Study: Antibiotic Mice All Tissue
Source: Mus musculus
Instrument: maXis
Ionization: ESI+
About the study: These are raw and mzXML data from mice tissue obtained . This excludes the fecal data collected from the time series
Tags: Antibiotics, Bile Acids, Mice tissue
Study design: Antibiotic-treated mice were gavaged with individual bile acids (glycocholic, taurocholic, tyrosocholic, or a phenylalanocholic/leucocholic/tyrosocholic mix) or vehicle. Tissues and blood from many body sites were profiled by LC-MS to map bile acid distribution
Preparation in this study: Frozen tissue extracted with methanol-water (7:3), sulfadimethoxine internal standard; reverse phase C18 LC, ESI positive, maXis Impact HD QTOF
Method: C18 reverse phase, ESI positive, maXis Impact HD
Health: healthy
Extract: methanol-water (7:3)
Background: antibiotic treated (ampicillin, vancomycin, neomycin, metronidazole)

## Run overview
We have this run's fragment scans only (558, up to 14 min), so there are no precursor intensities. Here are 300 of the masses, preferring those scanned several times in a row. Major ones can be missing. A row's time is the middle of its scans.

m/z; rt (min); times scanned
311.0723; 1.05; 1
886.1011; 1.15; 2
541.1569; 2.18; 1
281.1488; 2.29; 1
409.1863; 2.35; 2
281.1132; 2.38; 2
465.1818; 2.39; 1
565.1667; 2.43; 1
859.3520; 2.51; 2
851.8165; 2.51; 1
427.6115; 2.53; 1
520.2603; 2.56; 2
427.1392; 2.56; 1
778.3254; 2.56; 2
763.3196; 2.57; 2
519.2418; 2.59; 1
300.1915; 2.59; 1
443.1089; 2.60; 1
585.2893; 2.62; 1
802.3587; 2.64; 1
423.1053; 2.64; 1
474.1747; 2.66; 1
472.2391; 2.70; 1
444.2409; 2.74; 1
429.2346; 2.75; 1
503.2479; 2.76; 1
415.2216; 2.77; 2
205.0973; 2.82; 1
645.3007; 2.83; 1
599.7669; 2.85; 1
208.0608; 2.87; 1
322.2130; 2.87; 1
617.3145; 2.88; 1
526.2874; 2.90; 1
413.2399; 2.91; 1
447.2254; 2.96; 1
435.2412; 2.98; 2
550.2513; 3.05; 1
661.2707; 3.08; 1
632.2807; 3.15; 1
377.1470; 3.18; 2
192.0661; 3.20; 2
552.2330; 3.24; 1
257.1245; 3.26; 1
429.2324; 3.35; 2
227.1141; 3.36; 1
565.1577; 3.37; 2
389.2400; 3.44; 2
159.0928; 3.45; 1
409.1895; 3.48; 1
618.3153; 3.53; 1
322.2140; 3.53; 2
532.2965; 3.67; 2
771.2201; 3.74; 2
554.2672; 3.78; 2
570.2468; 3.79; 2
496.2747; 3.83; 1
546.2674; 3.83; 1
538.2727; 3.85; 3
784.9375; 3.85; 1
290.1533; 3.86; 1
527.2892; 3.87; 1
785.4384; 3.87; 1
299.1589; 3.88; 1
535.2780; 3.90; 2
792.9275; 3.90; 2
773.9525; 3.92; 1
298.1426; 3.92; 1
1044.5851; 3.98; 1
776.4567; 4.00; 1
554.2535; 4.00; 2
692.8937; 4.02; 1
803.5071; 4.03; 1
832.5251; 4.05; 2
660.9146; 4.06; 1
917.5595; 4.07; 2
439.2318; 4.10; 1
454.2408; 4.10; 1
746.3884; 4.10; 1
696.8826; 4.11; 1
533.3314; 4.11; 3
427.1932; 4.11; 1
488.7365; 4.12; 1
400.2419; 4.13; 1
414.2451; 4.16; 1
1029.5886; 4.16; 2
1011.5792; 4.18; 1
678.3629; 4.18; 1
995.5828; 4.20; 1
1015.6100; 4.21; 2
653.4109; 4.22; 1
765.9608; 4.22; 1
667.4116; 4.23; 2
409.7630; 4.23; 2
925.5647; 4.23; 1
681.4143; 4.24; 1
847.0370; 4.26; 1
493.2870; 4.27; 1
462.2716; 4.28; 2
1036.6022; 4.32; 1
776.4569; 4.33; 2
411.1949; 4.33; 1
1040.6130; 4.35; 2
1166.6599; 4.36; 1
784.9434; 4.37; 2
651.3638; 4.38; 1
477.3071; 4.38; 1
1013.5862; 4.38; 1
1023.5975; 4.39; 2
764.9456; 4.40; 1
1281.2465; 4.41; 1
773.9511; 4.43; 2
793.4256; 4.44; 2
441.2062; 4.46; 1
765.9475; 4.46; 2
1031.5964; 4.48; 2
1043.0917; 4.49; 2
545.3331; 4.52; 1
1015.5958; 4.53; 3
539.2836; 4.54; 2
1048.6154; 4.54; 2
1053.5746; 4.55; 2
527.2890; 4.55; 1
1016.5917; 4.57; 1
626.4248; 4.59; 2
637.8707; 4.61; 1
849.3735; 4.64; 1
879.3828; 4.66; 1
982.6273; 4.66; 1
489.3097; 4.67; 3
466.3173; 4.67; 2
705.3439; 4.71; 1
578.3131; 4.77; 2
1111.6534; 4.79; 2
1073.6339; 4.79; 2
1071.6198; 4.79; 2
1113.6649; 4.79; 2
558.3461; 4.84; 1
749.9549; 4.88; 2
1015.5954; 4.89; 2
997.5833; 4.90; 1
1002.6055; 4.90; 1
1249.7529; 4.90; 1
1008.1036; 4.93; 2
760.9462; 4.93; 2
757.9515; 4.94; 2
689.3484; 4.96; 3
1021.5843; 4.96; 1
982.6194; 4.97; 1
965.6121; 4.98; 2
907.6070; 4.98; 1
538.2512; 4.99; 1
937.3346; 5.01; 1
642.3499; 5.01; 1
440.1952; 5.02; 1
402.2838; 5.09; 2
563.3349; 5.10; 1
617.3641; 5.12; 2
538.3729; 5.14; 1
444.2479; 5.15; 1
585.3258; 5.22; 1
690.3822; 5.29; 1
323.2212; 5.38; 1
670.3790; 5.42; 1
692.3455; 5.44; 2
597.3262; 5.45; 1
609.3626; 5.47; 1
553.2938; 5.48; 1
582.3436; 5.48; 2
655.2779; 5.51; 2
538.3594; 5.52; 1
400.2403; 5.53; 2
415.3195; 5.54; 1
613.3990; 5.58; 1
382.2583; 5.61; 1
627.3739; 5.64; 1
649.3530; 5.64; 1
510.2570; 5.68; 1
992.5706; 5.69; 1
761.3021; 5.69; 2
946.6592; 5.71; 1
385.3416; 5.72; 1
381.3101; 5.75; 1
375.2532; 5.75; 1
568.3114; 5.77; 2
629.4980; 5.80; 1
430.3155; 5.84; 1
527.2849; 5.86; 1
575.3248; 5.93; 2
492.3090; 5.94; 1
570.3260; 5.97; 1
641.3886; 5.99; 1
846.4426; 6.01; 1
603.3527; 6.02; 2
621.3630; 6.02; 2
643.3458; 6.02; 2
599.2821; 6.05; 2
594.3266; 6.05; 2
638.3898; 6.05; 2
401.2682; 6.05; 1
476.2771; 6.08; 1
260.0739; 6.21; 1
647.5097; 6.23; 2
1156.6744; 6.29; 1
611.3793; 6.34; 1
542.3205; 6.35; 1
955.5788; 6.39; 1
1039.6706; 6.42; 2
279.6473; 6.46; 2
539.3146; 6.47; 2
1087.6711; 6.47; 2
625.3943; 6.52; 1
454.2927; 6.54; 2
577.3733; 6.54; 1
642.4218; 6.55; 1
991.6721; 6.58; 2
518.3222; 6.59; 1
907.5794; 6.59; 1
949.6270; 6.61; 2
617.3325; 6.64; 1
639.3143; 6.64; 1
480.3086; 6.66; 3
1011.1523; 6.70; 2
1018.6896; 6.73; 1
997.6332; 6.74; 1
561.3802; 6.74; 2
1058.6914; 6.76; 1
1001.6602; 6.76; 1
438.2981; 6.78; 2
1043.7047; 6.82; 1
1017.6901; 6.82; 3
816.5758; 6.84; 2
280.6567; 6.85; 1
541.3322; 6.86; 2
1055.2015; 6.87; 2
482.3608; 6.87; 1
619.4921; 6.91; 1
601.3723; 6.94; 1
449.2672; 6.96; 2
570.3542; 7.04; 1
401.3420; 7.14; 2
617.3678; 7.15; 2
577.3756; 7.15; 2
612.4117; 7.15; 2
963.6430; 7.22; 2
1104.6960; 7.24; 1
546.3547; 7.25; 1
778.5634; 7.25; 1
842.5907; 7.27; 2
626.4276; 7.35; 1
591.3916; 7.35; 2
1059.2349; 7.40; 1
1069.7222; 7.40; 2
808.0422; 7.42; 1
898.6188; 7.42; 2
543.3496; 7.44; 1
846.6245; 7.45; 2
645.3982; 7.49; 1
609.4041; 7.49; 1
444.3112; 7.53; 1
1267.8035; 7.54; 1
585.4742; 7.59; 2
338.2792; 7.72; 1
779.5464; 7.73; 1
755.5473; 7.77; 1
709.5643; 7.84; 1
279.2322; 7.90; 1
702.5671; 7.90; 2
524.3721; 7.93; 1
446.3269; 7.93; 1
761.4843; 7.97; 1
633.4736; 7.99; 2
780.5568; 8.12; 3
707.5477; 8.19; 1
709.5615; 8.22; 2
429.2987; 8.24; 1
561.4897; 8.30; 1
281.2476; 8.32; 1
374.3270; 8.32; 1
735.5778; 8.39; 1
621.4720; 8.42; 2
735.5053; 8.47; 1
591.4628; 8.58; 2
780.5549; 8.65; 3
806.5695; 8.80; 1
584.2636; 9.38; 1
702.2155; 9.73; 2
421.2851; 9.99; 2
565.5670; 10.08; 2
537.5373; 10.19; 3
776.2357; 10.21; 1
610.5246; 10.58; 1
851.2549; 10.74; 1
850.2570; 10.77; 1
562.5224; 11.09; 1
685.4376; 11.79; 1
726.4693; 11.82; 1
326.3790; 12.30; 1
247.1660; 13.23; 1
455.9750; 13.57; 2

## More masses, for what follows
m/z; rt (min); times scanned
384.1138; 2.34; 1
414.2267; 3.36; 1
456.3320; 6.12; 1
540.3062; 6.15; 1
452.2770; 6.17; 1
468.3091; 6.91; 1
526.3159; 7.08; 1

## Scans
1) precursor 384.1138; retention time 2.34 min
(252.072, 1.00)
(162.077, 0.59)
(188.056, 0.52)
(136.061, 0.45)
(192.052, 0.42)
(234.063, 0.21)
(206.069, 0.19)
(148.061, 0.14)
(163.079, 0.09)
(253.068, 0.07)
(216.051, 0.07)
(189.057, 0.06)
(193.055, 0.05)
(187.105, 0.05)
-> [M+H]+ of S-N6-succinyladenosine (C14H17N5O8); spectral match. O=C(O)CC(Nc1ncnc2c1ncn2C1OC(CO)C(O)C1O)C(=O)O Stereochemistry is not determined.
Annotated peaks:
  206.069 = C8H8N5O2+ (loss of C6H10O6)

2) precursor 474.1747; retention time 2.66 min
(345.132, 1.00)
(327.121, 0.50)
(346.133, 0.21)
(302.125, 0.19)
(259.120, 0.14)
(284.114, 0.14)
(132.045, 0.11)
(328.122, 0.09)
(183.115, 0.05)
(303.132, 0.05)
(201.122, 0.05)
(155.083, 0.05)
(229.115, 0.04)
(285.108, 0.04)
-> Likely Folinic acid, Nc1nc(=O)c2c([nH]1)NCC(CNc1ccc(C(=O)NC(CCC(=O)O)C(=O)O)cc1)N2C=O (C20H23N7O7, [M+H]+). (p = 0.73). Likely class: Carboxylic acids and derivatives.
Chance of each structure for C20H23N7O7 [M+H]+:
  Folinic acid, Nc1nc(=O)c2c([nH]1)NCC(CNc1ccc(C(=O)NC(CCC(=O)O)C(=O)O)cc1)N2C=O (0.73)
  CN1C(=O)c2nc(N)nc(=O)n2CC1CNc1ccc(C(=O)NC(CCC(=O)O)C(=O)O)cc1 (0.05)
  10-Formyltetrahydrofolate, Nc1nc2c(c(=O)[nH]1)NC(CN(C=O)c1ccc(C(=O)NC(CCC(=O)O)C(=O)O)cc1)CN2 (0.03)
  something else (0.19)
Annotated peaks:
  345.132 = C15H17N6O4+ (loss of C5H7NO3)
  303.132 = C11H19N4O6+ (loss of C9H5N3O)
  155.083 = C7H11N2O2+
  132.045 = C8H6NO+

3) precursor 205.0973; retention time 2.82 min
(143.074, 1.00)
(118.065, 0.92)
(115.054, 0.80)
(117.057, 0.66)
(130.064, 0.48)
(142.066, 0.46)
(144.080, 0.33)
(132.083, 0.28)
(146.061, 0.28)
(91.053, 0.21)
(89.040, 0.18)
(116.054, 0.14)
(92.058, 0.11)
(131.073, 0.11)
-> Tryptophan, C11H12N2O2, [M+H]+, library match (level 2). SMILES NC(Cc1c[nH]c2ccccc12)C(=O)O.
Annotated peaks:
  146.061 = C9H8NO+ (loss of C2H5NO)
  142.066 = C10H8N+ (loss of CH5NO2)
  130.064 = C9H8N+ indolylmethyl (quinolinium)
  118.065 = C8H8N+ from *c1c[nH]c2ccccc12
  115.054 = C9H7+ (loss of C2H6N2O2)
  91.053 = C7H7+ (loss of C4H6N2O2)
  89.040 = C7H5+ (loss of C4H8N2O2)

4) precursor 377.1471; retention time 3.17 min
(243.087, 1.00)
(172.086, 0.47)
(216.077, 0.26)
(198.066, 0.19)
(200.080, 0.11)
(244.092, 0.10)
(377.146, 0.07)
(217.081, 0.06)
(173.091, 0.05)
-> Level 3: C17H20N4O6 | [M+H]+ | Riboflavin or isomer | Cc1cc2nc3c(=O)[nH]c(=O)nc-3n(CC(O)C(O)C(O)CO)c2cc1C.
Annotated peaks:
  377.146 = precursor
  216.077 = C11H10N3O2+ (loss of C6H11NO4)
  198.066 = C11H8N3O+ (loss of C6H13NO5)
  172.086 = C10H10N3+

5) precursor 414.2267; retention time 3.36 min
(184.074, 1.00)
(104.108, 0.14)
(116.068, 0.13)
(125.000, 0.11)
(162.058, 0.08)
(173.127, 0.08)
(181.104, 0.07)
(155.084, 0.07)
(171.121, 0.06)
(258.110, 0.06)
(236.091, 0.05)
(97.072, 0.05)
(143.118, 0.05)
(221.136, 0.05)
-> A weak lead: LPC 9:0;O, C17H36NO8P, [M+H]+. (p = 0.56).
Annotated peaks:
  258.110 = C8H21NO6P+ (loss of C9H16O2)
  184.074 = C5H15NO4P+
  155.084 = C5H16O3P+
  125.000 = C2H6O4P+
  104.108 = C5H14NO+

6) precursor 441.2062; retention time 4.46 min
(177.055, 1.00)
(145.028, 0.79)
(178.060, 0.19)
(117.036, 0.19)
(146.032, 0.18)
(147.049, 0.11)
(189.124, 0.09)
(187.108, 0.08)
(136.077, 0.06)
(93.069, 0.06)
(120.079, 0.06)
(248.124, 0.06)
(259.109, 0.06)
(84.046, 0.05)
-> Likely Diferuloyl putrescine, COc1cc(C=CC(=O)NCCCCNC(=O)C=Cc2ccc(O)c(OC)c2)ccc1O (C24H28N2O6, [M+H]+). (p = 0.77). Likely class: Cinnamic acids and derivatives.
Chance of each structure for C24H28N2O6 [M+H]+:
  Diferuloyl putrescine, COc1cc(C=CC(=O)NCCCCNC(=O)C=Cc2ccc(O)c(OC)c2)ccc1O (0.77)
  something else (0.23)
Annotated peaks:
  259.109 = C14H15N2O3+ (loss of C10H14O3)
  189.124 = C8H17N2O3+
  187.108 = C8H15N2O3+
  177.055 = C10H9O3+ feruloyl acylium
  145.028 = C9H5O2+
  136.077 = C8H10NO+
  84.046 = C4H6NO+

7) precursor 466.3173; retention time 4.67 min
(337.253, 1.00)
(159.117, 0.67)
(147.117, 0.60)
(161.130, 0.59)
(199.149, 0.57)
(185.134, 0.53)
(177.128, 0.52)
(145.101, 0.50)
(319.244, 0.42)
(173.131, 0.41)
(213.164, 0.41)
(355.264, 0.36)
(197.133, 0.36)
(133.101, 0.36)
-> glycohyocholic acid, CC(CCC(=O)NCC(=O)O)C1CCC2C3C(O)C(O)C4CC(O)CCC4(C)C3CCC12C or a close isomer (C26H43NO6, [M+H]+). (p = 0.92).
Chance of each structure for C26H43NO6 [M+H]+:
  glycohyocholic acid, CC(CCC(=O)NCC(=O)O)C1CCC2C3C(O)C(O)C4CC(O)CCC4(C)C3CCC12C (0.23)
  CC(CCC(=O)NCC(=O)O)C1CCC2C3CC(O)C4CC(O)CCC4(C)C3CC(O)C12C (0.10)
  CC(CCC(=O)NCC(=O)O)C1CCC2C3(O)CCC4CC(O)CCC4(C)C3CC(O)C12C (0.05)
  CC12CCC3C(CCC4CCC(O)C(O)C43C)C1CCC2C(CO)CCC(=O)NCC(=O)O (0.04)
  CC(CCC(=O)NCC(=O)O)C1CCC2C3CC(O)C4(O)CC(O)CCC4(C)C3CCC12C (0.04)
  something else (0.54)
Annotated peaks:
  355.264 = C24H35O2+
  337.253 = C24H33O+
  319.244 = C24H31+
  213.164 = C16H21+
  199.149 = C15H19+
  197.133 = C15H17+
  185.134 = C14H17+
  177.128 = C12H17O+
  173.131 = C13H17+
  159.117 = C12H15+
  147.117 = C11H15+
  145.101 = C11H13+
  133.101 = C10H13+

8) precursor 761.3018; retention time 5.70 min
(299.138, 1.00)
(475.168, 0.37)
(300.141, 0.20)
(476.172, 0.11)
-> Tentatively Bilirubin glucuronide, C=CC1=C(C)C(=Cc2[nH]c(Cc3[nH]c(C=C4NC(=O)C(C)=C4C=C)c(C)c3CCC(=O)O)c(CCC(=O)OC3OC(C(=O)O)C(O)C(O)C3O)c2C)NC1=O or a related isomer (C39H44N4O12, [M+H]+). (p = 0.53).
Chance of each structure for C39H44N4O12 [M+H]+:
  Bilirubin glucuronide, C=CC1=C(C)C(=Cc2[nH]c(Cc3[nH]c(C=C4NC(=O)C(C)=C4C=C)c(C)c3CCC(=O)O)c(CCC(=O)OC3OC(C(=O)O)C(O)C(O)C3O)c2C)NC1=O (0.23)
  mono(glucosyluronic acid)bilirubin, C=CC1=C(C)C(=Cc2[nH]c(Cc3[nH]c(C=C4NC(=O)C(C)=C4C=C)c(C)c3CCC(=O)OC3OC(C(=O)O)C(O)C(O)C3O)c(CCC(=O)O)c2C)NC1=O (0.21)
  C=CC1=C(C)C(=Cc2[nH]c(Cc3[nH]c(C=C4NC(=O)C(C)=C4C=C)c(C)c3CCC(=O)O)c(CCC(=O)OC3C(O)C(O)OC(C(=O)O)C3O)c2C)NC1=O (0.03)
  C=CC1=C(C)C(=Cc2[nH]c(Cc3[nH]c(C=C4NC(=O)C(C)=C4C=C)c(C)c3CCC(=O)O)c(CCC(=O)OC3C(O)OC(C(=O)O)C(O)C3O)c2C)NC1=O (0.03)
  something else (0.50)

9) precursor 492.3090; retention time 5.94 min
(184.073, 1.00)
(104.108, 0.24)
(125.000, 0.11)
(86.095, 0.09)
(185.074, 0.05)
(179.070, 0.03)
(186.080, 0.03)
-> Level 3: LPC 16:2 | C24H46NO7P | [M+H]+. The chain is known only by its carbons and double bonds.
Annotated peaks:
  184.073 = C5H15NO4P+
  125.000 = C2H6O4P+
  104.108 = C5H14NO+

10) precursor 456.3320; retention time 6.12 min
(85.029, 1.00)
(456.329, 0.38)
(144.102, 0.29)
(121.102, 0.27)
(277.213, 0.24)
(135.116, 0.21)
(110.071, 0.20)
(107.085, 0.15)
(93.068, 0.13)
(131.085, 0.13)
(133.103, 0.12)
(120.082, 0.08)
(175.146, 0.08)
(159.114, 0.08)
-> acylcarnitine; CAR 18:2;O2; C25H45NO6; [M+H]+. Only the carbons, unsaturation and extra oxygens of the chain are known.
Annotated peaks:
  456.329 = precursor
  144.102 = C7H14NO2+
  135.116 = C10H15+
  133.103 = C10H13+
  131.085 = C10H11+
  121.102 = C9H13+
  120.082 = C8H10N+
  107.085 = C8H11+
  85.029 = C4H5O2+

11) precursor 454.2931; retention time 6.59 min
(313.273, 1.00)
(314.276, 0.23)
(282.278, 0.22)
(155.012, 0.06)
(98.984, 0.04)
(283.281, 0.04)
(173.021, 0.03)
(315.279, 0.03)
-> Level 3: LPE 16:0 | C21H44NO7P | [M+H]+.
Annotated peaks:
  313.273 = C19H37O3+ (loss of C2H8NO4P)
  282.278 = C18H36NO+ (loss of C3H9O6P)
  98.984 = H4O4P+

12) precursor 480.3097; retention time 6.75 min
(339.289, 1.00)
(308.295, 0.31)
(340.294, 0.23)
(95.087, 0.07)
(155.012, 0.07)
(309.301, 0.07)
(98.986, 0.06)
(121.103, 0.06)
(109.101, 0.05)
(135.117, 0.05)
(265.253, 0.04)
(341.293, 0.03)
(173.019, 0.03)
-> Fragments are those of a lysophosphatidylethanolamine. Mass fits LPE 18:1, C23H46NO7P, as [M+H]+. The chain is known only by its carbons and double bonds.
Annotated peaks:
  339.289 = C21H39O3+ (loss of C2H8NO4P)
  308.295 = C20H38NO+ (loss of C3H9O6P)
  265.253 = C18H33O+
  135.117 = C10H15+
  121.103 = C9H13+
  109.101 = C8H13+
  98.986 = H4O4P+
  95.087 = C7H11+

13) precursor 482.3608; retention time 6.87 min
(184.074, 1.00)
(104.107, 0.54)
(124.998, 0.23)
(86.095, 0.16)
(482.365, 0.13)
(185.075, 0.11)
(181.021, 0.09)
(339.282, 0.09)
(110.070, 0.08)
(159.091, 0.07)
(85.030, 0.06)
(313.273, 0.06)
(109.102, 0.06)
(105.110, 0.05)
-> C24H52NO6P, [M+H]+: LPC O-16:0 or an isomer (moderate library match).
Annotated peaks:
  482.365 = precursor
  184.074 = C5H15NO4P+
  104.107 = C5H14NO+
  86.095 = C5H12N+

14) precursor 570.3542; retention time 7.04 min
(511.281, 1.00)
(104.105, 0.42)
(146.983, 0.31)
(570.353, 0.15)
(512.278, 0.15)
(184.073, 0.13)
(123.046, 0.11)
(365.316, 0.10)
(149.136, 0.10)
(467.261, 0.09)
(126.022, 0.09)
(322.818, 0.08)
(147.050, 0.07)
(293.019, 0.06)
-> A weak lead: LPC 20:2, C28H54NO7P, [M+Na]+. (p = 0.59).
Annotated peaks:
  570.353 = precursor
  512.278 = C24H44NNaO7P+ (loss of C4H10)
  511.281 = C25H45NaO7P+ (loss of C3H9N)
  146.983 = C2H5NaO4P+

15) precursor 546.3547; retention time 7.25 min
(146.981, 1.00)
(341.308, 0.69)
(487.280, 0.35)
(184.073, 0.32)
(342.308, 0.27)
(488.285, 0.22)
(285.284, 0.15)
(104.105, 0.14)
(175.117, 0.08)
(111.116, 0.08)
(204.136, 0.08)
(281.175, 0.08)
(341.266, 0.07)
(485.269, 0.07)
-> Likely the lipid LPC 18:0 (C26H54NO7P, [M+Na]+). (p = 0.76).
Annotated peaks:
  487.280 = C23H45NaO7P+ (loss of C3H9N)
  341.308 = C21H41O3+
  341.266 = C18H38NaO4+
  146.981 = C2H5NaO4P+
  111.116 = C8H15+

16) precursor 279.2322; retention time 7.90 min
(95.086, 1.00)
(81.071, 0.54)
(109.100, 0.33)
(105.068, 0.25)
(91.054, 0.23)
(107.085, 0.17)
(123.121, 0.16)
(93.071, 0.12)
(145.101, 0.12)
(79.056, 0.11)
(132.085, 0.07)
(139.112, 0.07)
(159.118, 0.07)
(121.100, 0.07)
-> Likely the lipid FA 18:3 (C18H30O2, [M+H]+). (p = 0.71).
Annotated peaks:
  145.101 = C11H13+
  139.112 = C9H15O+ (loss of C9H16O)
  121.100 = C9H13+ (loss of C9H18O2)
  107.085 = C8H11+ (loss of C10H20O2)
  95.086 = C7H11+ (loss of C11H20O2)
  93.071 = C7H9+ (loss of C11H22O2)
  91.054 = C7H7+ (loss of C11H24O2)
  81.071 = C6H9+ (loss of C12H22O2)
  79.056 = C6H7+

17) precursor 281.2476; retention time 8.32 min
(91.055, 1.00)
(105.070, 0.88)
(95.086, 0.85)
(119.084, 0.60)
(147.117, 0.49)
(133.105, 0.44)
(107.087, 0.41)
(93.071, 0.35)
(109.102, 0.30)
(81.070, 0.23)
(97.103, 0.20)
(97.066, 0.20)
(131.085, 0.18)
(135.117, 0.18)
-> A weak lead: FA 18:2, C18H32O2, [M+H]+. (p = 0.56).
Annotated peaks:
  147.117 = C11H15+
  135.117 = C10H15+ (loss of C8H18O2)
  131.085 = C10H11+
  109.102 = C8H13+ (loss of C10H20O2)
  107.087 = C8H11+ (loss of C10H22O2)
  105.070 = C8H9+
  97.103 = C7H13+ (loss of C11H20O2)
  97.066 = C6H9O+ (loss of C12H24O)
  95.086 = C7H11+ (loss of C11H22O2)
  93.071 = C7H9+ (loss of C11H24O2)
  91.055 = C7H7+
  81.070 = C6H9+

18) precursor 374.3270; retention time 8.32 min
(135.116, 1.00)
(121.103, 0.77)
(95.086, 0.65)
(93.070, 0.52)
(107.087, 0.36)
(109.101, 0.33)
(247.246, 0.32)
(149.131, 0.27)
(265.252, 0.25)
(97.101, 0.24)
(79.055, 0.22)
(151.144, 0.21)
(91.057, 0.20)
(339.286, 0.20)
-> Level 3: C21H40O4 | [M+NH4]+ | MG 18:1 or isomer.
Annotated peaks:
  265.252 = C18H33O+
  135.116 = C10H15+
  121.103 = C9H13+
  109.101 = C8H13+
  107.087 = C8H11+
  97.101 = C7H13+
  95.086 = C7H11+
  93.070 = C7H9+
  79.055 = C6H7+

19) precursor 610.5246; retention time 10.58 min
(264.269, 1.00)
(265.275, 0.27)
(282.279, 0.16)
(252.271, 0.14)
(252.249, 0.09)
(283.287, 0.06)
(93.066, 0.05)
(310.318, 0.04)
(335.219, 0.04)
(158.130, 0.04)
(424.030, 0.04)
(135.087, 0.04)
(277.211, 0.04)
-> Likely the lipid Cer 40:7;O2 (C40H67NO3, [M+H]+). (p = 0.79).
Annotated peaks:
  282.279 = C18H36NO+
  264.269 = C18H34N+
  252.271 = C17H34N+

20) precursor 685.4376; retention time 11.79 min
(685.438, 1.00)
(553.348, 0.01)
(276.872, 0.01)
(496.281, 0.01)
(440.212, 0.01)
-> Likely Tris(2,4-di-tert-butylphenyl)phosphate, CC(C)(C)c1ccc(OP(=O)(Oc2ccc(C(C)(C)C)cc2C(C)(C)C)Oc2ccc(C(C)(C)C)cc2C(C)(C)C)c(C(C)(C)C)c1 (C42H63O4P, [M+Na]+). Another ion of the same compound would help confirm this. (p = 0.79)

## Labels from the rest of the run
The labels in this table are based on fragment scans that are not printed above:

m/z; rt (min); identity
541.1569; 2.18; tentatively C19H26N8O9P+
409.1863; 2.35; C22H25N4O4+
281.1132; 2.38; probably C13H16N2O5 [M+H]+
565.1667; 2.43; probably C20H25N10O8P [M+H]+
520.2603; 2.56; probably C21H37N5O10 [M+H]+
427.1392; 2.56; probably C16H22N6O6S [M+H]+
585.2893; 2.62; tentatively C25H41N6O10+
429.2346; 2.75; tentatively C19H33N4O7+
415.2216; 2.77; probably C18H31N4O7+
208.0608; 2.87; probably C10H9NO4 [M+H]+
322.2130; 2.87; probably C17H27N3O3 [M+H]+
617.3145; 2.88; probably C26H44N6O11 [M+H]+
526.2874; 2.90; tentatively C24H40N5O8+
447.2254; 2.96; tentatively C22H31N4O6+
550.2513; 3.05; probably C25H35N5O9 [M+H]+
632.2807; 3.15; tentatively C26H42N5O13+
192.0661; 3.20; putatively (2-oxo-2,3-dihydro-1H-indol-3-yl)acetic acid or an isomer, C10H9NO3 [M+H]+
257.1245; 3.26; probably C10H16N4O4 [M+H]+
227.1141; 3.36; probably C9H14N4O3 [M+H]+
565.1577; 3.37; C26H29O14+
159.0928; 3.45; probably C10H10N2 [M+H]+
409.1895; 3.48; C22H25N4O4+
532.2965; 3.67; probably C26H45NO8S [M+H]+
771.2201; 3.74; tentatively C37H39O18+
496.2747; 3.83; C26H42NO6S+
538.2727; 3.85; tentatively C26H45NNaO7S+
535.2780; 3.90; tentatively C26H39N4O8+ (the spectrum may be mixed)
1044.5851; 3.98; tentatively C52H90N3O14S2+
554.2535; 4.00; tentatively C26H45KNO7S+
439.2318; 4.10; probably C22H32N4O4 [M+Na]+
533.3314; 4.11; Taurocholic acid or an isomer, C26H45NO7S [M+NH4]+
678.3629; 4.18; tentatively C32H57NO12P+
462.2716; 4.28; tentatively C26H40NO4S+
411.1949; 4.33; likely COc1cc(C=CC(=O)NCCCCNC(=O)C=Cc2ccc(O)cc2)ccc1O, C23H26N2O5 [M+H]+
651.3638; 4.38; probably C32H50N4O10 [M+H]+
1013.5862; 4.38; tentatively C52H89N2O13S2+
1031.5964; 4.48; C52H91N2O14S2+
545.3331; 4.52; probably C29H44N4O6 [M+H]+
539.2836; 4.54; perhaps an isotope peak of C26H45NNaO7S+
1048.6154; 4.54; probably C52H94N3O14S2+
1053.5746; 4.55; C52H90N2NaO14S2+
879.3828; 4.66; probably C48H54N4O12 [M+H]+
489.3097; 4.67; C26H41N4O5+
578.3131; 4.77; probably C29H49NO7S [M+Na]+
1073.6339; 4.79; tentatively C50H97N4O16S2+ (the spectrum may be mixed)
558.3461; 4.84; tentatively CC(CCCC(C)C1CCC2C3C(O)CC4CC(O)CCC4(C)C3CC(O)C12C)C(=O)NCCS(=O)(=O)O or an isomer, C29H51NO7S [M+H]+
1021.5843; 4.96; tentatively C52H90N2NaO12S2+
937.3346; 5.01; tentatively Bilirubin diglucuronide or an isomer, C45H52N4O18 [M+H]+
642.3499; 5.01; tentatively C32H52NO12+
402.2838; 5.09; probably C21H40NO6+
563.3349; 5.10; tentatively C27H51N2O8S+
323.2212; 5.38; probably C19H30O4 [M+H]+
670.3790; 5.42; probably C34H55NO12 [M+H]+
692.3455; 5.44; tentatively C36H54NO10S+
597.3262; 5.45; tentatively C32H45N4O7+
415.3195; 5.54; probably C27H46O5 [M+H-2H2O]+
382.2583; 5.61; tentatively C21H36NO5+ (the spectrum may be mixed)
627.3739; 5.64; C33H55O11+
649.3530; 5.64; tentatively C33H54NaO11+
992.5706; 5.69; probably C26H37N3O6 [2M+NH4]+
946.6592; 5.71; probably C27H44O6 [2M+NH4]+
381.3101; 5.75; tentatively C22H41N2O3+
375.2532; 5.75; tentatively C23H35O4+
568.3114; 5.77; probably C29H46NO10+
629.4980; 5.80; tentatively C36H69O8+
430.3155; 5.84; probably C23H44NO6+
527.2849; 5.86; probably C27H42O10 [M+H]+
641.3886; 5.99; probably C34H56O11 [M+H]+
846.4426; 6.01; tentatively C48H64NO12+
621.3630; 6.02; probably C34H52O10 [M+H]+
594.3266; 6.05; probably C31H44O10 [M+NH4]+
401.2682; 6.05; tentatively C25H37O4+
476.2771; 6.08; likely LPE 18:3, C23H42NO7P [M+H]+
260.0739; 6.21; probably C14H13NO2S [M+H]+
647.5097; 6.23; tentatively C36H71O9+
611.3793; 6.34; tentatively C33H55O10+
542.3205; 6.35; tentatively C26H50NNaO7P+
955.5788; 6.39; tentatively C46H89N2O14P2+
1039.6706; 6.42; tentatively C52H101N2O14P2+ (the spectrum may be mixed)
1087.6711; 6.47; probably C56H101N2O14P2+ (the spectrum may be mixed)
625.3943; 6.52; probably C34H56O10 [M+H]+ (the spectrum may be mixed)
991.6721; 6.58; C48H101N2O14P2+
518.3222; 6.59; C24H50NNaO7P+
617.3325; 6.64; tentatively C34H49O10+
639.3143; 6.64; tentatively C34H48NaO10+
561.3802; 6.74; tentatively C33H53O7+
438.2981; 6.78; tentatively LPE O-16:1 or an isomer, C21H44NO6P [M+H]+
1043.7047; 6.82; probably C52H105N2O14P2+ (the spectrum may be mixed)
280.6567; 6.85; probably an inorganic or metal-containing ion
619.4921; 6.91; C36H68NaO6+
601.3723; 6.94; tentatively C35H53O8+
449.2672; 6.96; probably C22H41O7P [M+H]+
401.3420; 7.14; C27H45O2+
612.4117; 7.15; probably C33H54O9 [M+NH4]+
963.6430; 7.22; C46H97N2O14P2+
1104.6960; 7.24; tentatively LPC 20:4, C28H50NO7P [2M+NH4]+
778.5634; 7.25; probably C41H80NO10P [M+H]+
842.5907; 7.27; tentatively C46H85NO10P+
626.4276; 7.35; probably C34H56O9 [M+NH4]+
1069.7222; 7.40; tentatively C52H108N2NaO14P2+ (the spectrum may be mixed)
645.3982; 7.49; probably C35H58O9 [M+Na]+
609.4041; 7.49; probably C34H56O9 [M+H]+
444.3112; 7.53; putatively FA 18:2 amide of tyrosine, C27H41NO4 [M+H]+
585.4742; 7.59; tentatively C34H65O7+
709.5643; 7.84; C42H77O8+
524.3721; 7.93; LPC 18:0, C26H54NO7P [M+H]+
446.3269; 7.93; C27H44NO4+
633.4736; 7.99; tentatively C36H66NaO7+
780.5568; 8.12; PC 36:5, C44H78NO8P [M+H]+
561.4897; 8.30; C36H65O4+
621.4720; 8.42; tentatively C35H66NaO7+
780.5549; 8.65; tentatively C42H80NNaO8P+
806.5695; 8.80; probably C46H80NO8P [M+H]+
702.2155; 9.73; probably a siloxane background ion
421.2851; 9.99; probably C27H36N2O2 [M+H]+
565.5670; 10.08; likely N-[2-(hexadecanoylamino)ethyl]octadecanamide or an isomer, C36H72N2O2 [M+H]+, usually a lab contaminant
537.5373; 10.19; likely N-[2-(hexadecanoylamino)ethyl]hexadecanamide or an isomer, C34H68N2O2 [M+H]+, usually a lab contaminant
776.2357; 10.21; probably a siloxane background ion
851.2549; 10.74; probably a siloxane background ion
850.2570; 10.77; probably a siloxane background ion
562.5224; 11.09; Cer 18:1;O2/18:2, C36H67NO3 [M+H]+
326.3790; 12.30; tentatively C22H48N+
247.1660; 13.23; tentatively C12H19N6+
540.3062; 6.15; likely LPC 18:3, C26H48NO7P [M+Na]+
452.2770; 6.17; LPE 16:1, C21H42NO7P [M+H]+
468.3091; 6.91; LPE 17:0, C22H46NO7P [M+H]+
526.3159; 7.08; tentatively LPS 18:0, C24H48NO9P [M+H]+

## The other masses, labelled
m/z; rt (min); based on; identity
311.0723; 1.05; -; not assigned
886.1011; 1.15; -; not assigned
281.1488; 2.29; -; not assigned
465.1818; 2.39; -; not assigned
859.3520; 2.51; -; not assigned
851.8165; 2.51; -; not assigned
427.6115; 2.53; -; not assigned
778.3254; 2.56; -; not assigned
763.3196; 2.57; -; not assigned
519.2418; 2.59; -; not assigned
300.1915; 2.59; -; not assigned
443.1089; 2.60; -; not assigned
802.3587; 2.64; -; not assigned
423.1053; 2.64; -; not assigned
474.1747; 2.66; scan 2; likely Folinic acid, C20H23N7O7 [M+H]+
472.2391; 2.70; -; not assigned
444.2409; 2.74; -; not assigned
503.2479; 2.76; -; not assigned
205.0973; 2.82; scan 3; putatively Tryptophan, C11H12N2O2 [M+H]+
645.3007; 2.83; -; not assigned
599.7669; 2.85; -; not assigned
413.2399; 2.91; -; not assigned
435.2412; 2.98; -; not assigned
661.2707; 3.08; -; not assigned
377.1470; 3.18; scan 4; tentatively Riboflavin or an isomer, C17H20N4O6 [M+H]+
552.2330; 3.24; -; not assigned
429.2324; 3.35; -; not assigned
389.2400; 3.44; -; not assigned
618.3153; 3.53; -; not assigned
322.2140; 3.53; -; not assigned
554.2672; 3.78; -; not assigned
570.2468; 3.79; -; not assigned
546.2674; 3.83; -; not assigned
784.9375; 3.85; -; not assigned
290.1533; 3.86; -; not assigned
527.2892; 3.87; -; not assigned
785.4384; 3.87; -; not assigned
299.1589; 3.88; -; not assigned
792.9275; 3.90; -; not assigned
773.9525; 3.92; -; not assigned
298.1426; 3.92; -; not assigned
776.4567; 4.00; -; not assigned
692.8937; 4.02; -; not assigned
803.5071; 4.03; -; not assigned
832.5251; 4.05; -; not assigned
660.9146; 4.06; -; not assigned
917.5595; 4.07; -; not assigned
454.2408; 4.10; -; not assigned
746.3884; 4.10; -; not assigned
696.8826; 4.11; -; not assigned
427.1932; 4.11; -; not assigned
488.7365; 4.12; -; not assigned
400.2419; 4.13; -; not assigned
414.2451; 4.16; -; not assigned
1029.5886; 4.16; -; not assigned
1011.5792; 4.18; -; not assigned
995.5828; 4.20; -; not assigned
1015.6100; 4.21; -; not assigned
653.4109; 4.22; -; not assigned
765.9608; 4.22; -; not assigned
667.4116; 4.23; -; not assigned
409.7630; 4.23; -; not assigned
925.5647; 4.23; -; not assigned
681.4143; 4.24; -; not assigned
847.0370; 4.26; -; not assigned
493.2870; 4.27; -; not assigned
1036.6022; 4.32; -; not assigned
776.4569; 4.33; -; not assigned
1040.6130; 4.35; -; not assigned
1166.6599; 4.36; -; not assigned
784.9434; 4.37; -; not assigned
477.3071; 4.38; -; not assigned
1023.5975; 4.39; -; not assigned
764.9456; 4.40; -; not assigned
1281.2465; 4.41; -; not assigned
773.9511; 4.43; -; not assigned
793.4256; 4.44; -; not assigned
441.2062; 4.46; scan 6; likely Diferuloyl putrescine, C24H28N2O6 [M+H]+
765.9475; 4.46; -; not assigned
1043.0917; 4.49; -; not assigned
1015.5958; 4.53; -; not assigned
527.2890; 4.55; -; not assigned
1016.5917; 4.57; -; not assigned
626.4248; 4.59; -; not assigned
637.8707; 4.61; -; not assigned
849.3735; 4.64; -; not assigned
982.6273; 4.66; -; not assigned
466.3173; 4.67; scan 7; glycohyocholic acid or an isomer, C26H43NO6 [M+H]+
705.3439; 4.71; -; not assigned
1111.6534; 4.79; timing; probably [2M+H]+ of the molecule that gives 578.3131 (C29H49NO7S)
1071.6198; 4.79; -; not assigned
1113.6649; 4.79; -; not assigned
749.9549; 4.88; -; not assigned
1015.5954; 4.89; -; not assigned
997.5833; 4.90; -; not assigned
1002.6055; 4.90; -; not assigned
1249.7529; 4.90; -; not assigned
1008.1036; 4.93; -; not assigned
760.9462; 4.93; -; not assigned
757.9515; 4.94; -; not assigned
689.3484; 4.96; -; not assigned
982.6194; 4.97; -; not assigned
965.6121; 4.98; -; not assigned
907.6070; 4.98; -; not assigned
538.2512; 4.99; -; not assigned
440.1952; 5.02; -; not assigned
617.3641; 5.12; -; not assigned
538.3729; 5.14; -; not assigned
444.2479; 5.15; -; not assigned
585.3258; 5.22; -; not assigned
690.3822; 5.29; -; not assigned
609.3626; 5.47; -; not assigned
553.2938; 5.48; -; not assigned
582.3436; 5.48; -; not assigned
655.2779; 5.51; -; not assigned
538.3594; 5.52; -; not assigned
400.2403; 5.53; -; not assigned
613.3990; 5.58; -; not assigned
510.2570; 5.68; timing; probably [M+Na]+ of the molecule that gives 992.5706 (C26H37N3O6)
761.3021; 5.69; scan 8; tentatively Bilirubin glucuronide or an isomer, C39H44N4O12 [M+H]+
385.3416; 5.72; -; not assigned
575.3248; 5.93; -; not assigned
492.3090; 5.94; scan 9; LPC 16:2, C24H46NO7P [M+H]+
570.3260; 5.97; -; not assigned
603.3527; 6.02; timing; probably [M+H-H2O]+ of the molecule that gives 621.3630 (C34H52O10)
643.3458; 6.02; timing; probably [M+Na]+ of the molecule that gives 621.3630 (C34H52O10)
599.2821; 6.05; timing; probably [M+Na]+ of the molecule that gives 594.3266 (C31H44O10)
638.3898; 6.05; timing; probably [M+NH4]+ of the molecule that gives 621.3630 (C34H52O10)
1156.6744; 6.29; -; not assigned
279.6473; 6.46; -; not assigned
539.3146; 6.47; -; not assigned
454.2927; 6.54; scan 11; LPE 16:0, C21H44NO7P [M+H]+
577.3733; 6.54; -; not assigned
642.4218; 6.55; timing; probably [M+NH4]+ of the molecule that gives 625.3943 (C34H56O10)
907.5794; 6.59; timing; probably [2M+H]+ of the molecule that gives 454.2927 (LPE 16:0)
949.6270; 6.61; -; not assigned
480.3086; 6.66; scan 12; LPE 18:1, C23H46NO7P [M+H]+
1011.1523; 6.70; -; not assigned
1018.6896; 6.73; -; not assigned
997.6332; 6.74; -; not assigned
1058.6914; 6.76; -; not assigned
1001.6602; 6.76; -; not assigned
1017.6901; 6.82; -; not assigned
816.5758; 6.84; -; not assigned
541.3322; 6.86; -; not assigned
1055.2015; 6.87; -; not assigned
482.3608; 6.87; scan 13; tentatively LPC O-16:0 or an isomer, C24H52NO6P [M+H]+
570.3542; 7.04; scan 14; tentatively LPC 20:2, C28H54NO7P [M+Na]+
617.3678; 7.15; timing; probably [M+Na]+ of the molecule that gives 612.4117 (C33H54O9)
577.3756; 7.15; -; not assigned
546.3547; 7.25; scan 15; likely LPC 18:0, C26H54NO7P [M+Na]+
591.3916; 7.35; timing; probably [M+H-H2O]+ of the molecule that gives 626.4276 (C34H56O9)
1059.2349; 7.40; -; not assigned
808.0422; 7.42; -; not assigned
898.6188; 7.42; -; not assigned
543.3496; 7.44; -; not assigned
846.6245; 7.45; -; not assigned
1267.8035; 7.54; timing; probably [2M+Na]+ of the molecule that gives 645.3982 (C35H58O9)
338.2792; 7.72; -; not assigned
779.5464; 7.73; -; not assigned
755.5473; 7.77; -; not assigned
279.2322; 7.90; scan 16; likely FA 18:3, C18H30O2 [M+H]+
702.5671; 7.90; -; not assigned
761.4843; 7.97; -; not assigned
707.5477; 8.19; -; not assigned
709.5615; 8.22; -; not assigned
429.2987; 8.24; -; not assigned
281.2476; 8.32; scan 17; tentatively FA 18:2, C18H32O2 [M+H]+
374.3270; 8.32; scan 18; tentatively MG 18:1 or an isomer, C21H40O4 [M+NH4]+
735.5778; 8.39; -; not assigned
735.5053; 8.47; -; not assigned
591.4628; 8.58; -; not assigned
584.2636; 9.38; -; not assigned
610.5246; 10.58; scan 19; likely Cer 40:7;O2, C40H67NO3 [M+H]+
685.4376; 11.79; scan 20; likely Tris(2,4-di-tert-butylphenyl)phosphate, C42H63O4P [M+Na]+, usually a lab contaminant
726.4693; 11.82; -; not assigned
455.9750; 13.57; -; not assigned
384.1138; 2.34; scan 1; putatively S-N6-succinyladenosine, C14H17N5O8 [M+H]+
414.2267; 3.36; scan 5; tentatively LPC 9:0;O, C17H36NO8P [M+H]+
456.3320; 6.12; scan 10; CAR 18:2;O2, C25H45NO6 [M+H]+

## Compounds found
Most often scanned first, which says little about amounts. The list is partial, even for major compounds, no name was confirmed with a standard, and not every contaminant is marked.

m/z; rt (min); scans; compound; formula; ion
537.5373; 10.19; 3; likely N-[2-(hexadecanoylamino)ethyl]hexadecanamide or an isomer, usually a lab contaminant; C34H68N2O2; [M+H]+
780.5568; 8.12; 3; PC 36:5; C44H78NO8P; [M+H]+
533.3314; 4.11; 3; Taurocholic acid or an isomer; C26H45NO7S; [M+NH4]+
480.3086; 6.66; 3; LPE 18:1; C23H46NO7P; [M+H]+
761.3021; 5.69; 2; tentatively Bilirubin glucuronide or an isomer; C39H44N4O12; [M+H]+
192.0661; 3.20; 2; putatively (2-oxo-2,3-dihydro-1H-indol-3-yl)acetic acid or an isomer; C10H9NO3; [M+H]+
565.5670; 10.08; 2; likely N-[2-(hexadecanoylamino)ethyl]octadecanamide or an isomer, usually a lab contaminant; C36H72N2O2; [M+H]+
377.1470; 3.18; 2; tentatively Riboflavin or an isomer; C17H20N4O6; [M+H]+
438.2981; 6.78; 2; tentatively LPE O-16:1 or an isomer; C21H44NO6P; [M+H]+
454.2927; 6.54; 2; LPE 16:0; C21H44NO7P; [M+H]+
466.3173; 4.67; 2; glycohyocholic acid or an isomer; C26H43NO6; [M+H]+
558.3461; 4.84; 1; tentatively CC(CCCC(C)C1CCC2C3C(O)CC4CC(O)CCC4(C)C3CC(O)C12C)C(=O)NCCS(=O)(=O)O or an isomer; C29H51NO7S; [M+H]+
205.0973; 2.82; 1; putatively Tryptophan; C11H12N2O2; [M+H]+
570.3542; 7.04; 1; tentatively LPC 20:2; C28H54NO7P; [M+Na]+
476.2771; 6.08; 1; likely LPE 18:3; C23H42NO7P; [M+H]+
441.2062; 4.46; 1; likely Diferuloyl putrescine; C24H28N2O6; [M+H]+
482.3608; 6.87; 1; tentatively LPC O-16:0 or an isomer; C24H52NO6P; [M+H]+
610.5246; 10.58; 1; likely Cer 40:7;O2; C40H67NO3; [M+H]+
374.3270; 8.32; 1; tentatively MG 18:1 or an isomer; C21H40O4; [M+NH4]+
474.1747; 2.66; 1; likely Folinic acid; C20H23N7O7; [M+H]+
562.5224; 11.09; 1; Cer 18:1;O2/18:2; C36H67NO3; [M+H]+
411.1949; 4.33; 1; likely COc1cc(C=CC(=O)NCCCCNC(=O)C=Cc2ccc(O)cc2)ccc1O; C23H26N2O5; [M+H]+
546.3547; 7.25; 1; likely LPC 18:0; C26H54NO7P; [M+Na]+
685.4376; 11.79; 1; likely Tris(2,4-di-tert-butylphenyl)phosphate, usually a lab contaminant; C42H63O4P; [M+Na]+
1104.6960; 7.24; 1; tentatively LPC 20:4; C28H50NO7P; [2M+NH4]+
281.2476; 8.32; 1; tentatively FA 18:2; C18H32O2; [M+H]+
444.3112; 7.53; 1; putatively FA 18:2 amide of tyrosine; C27H41NO4; [M+H]+
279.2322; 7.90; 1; likely FA 18:3; C18H30O2; [M+H]+
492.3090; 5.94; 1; LPC 16:2; C24H46NO7P; [M+H]+
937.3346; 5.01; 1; tentatively Bilirubin diglucuronide or an isomer; C45H52N4O18; [M+H]+
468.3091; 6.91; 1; LPE 17:0; C22H46NO7P; [M+H]+
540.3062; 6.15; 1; likely LPC 18:3; C26H48NO7P; [M+Na]+
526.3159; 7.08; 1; tentatively LPS 18:0; C24H48NO9P; [M+H]+
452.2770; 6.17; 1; LPE 16:1; C21H42NO7P; [M+H]+
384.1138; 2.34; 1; putatively S-N6-succinyladenosine; C14H17N5O8; [M+H]+
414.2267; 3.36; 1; tentatively LPC 9:0;O; C17H36NO8P; [M+H]+
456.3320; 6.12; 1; CAR 18:2;O2; C25H45NO6; [M+H]+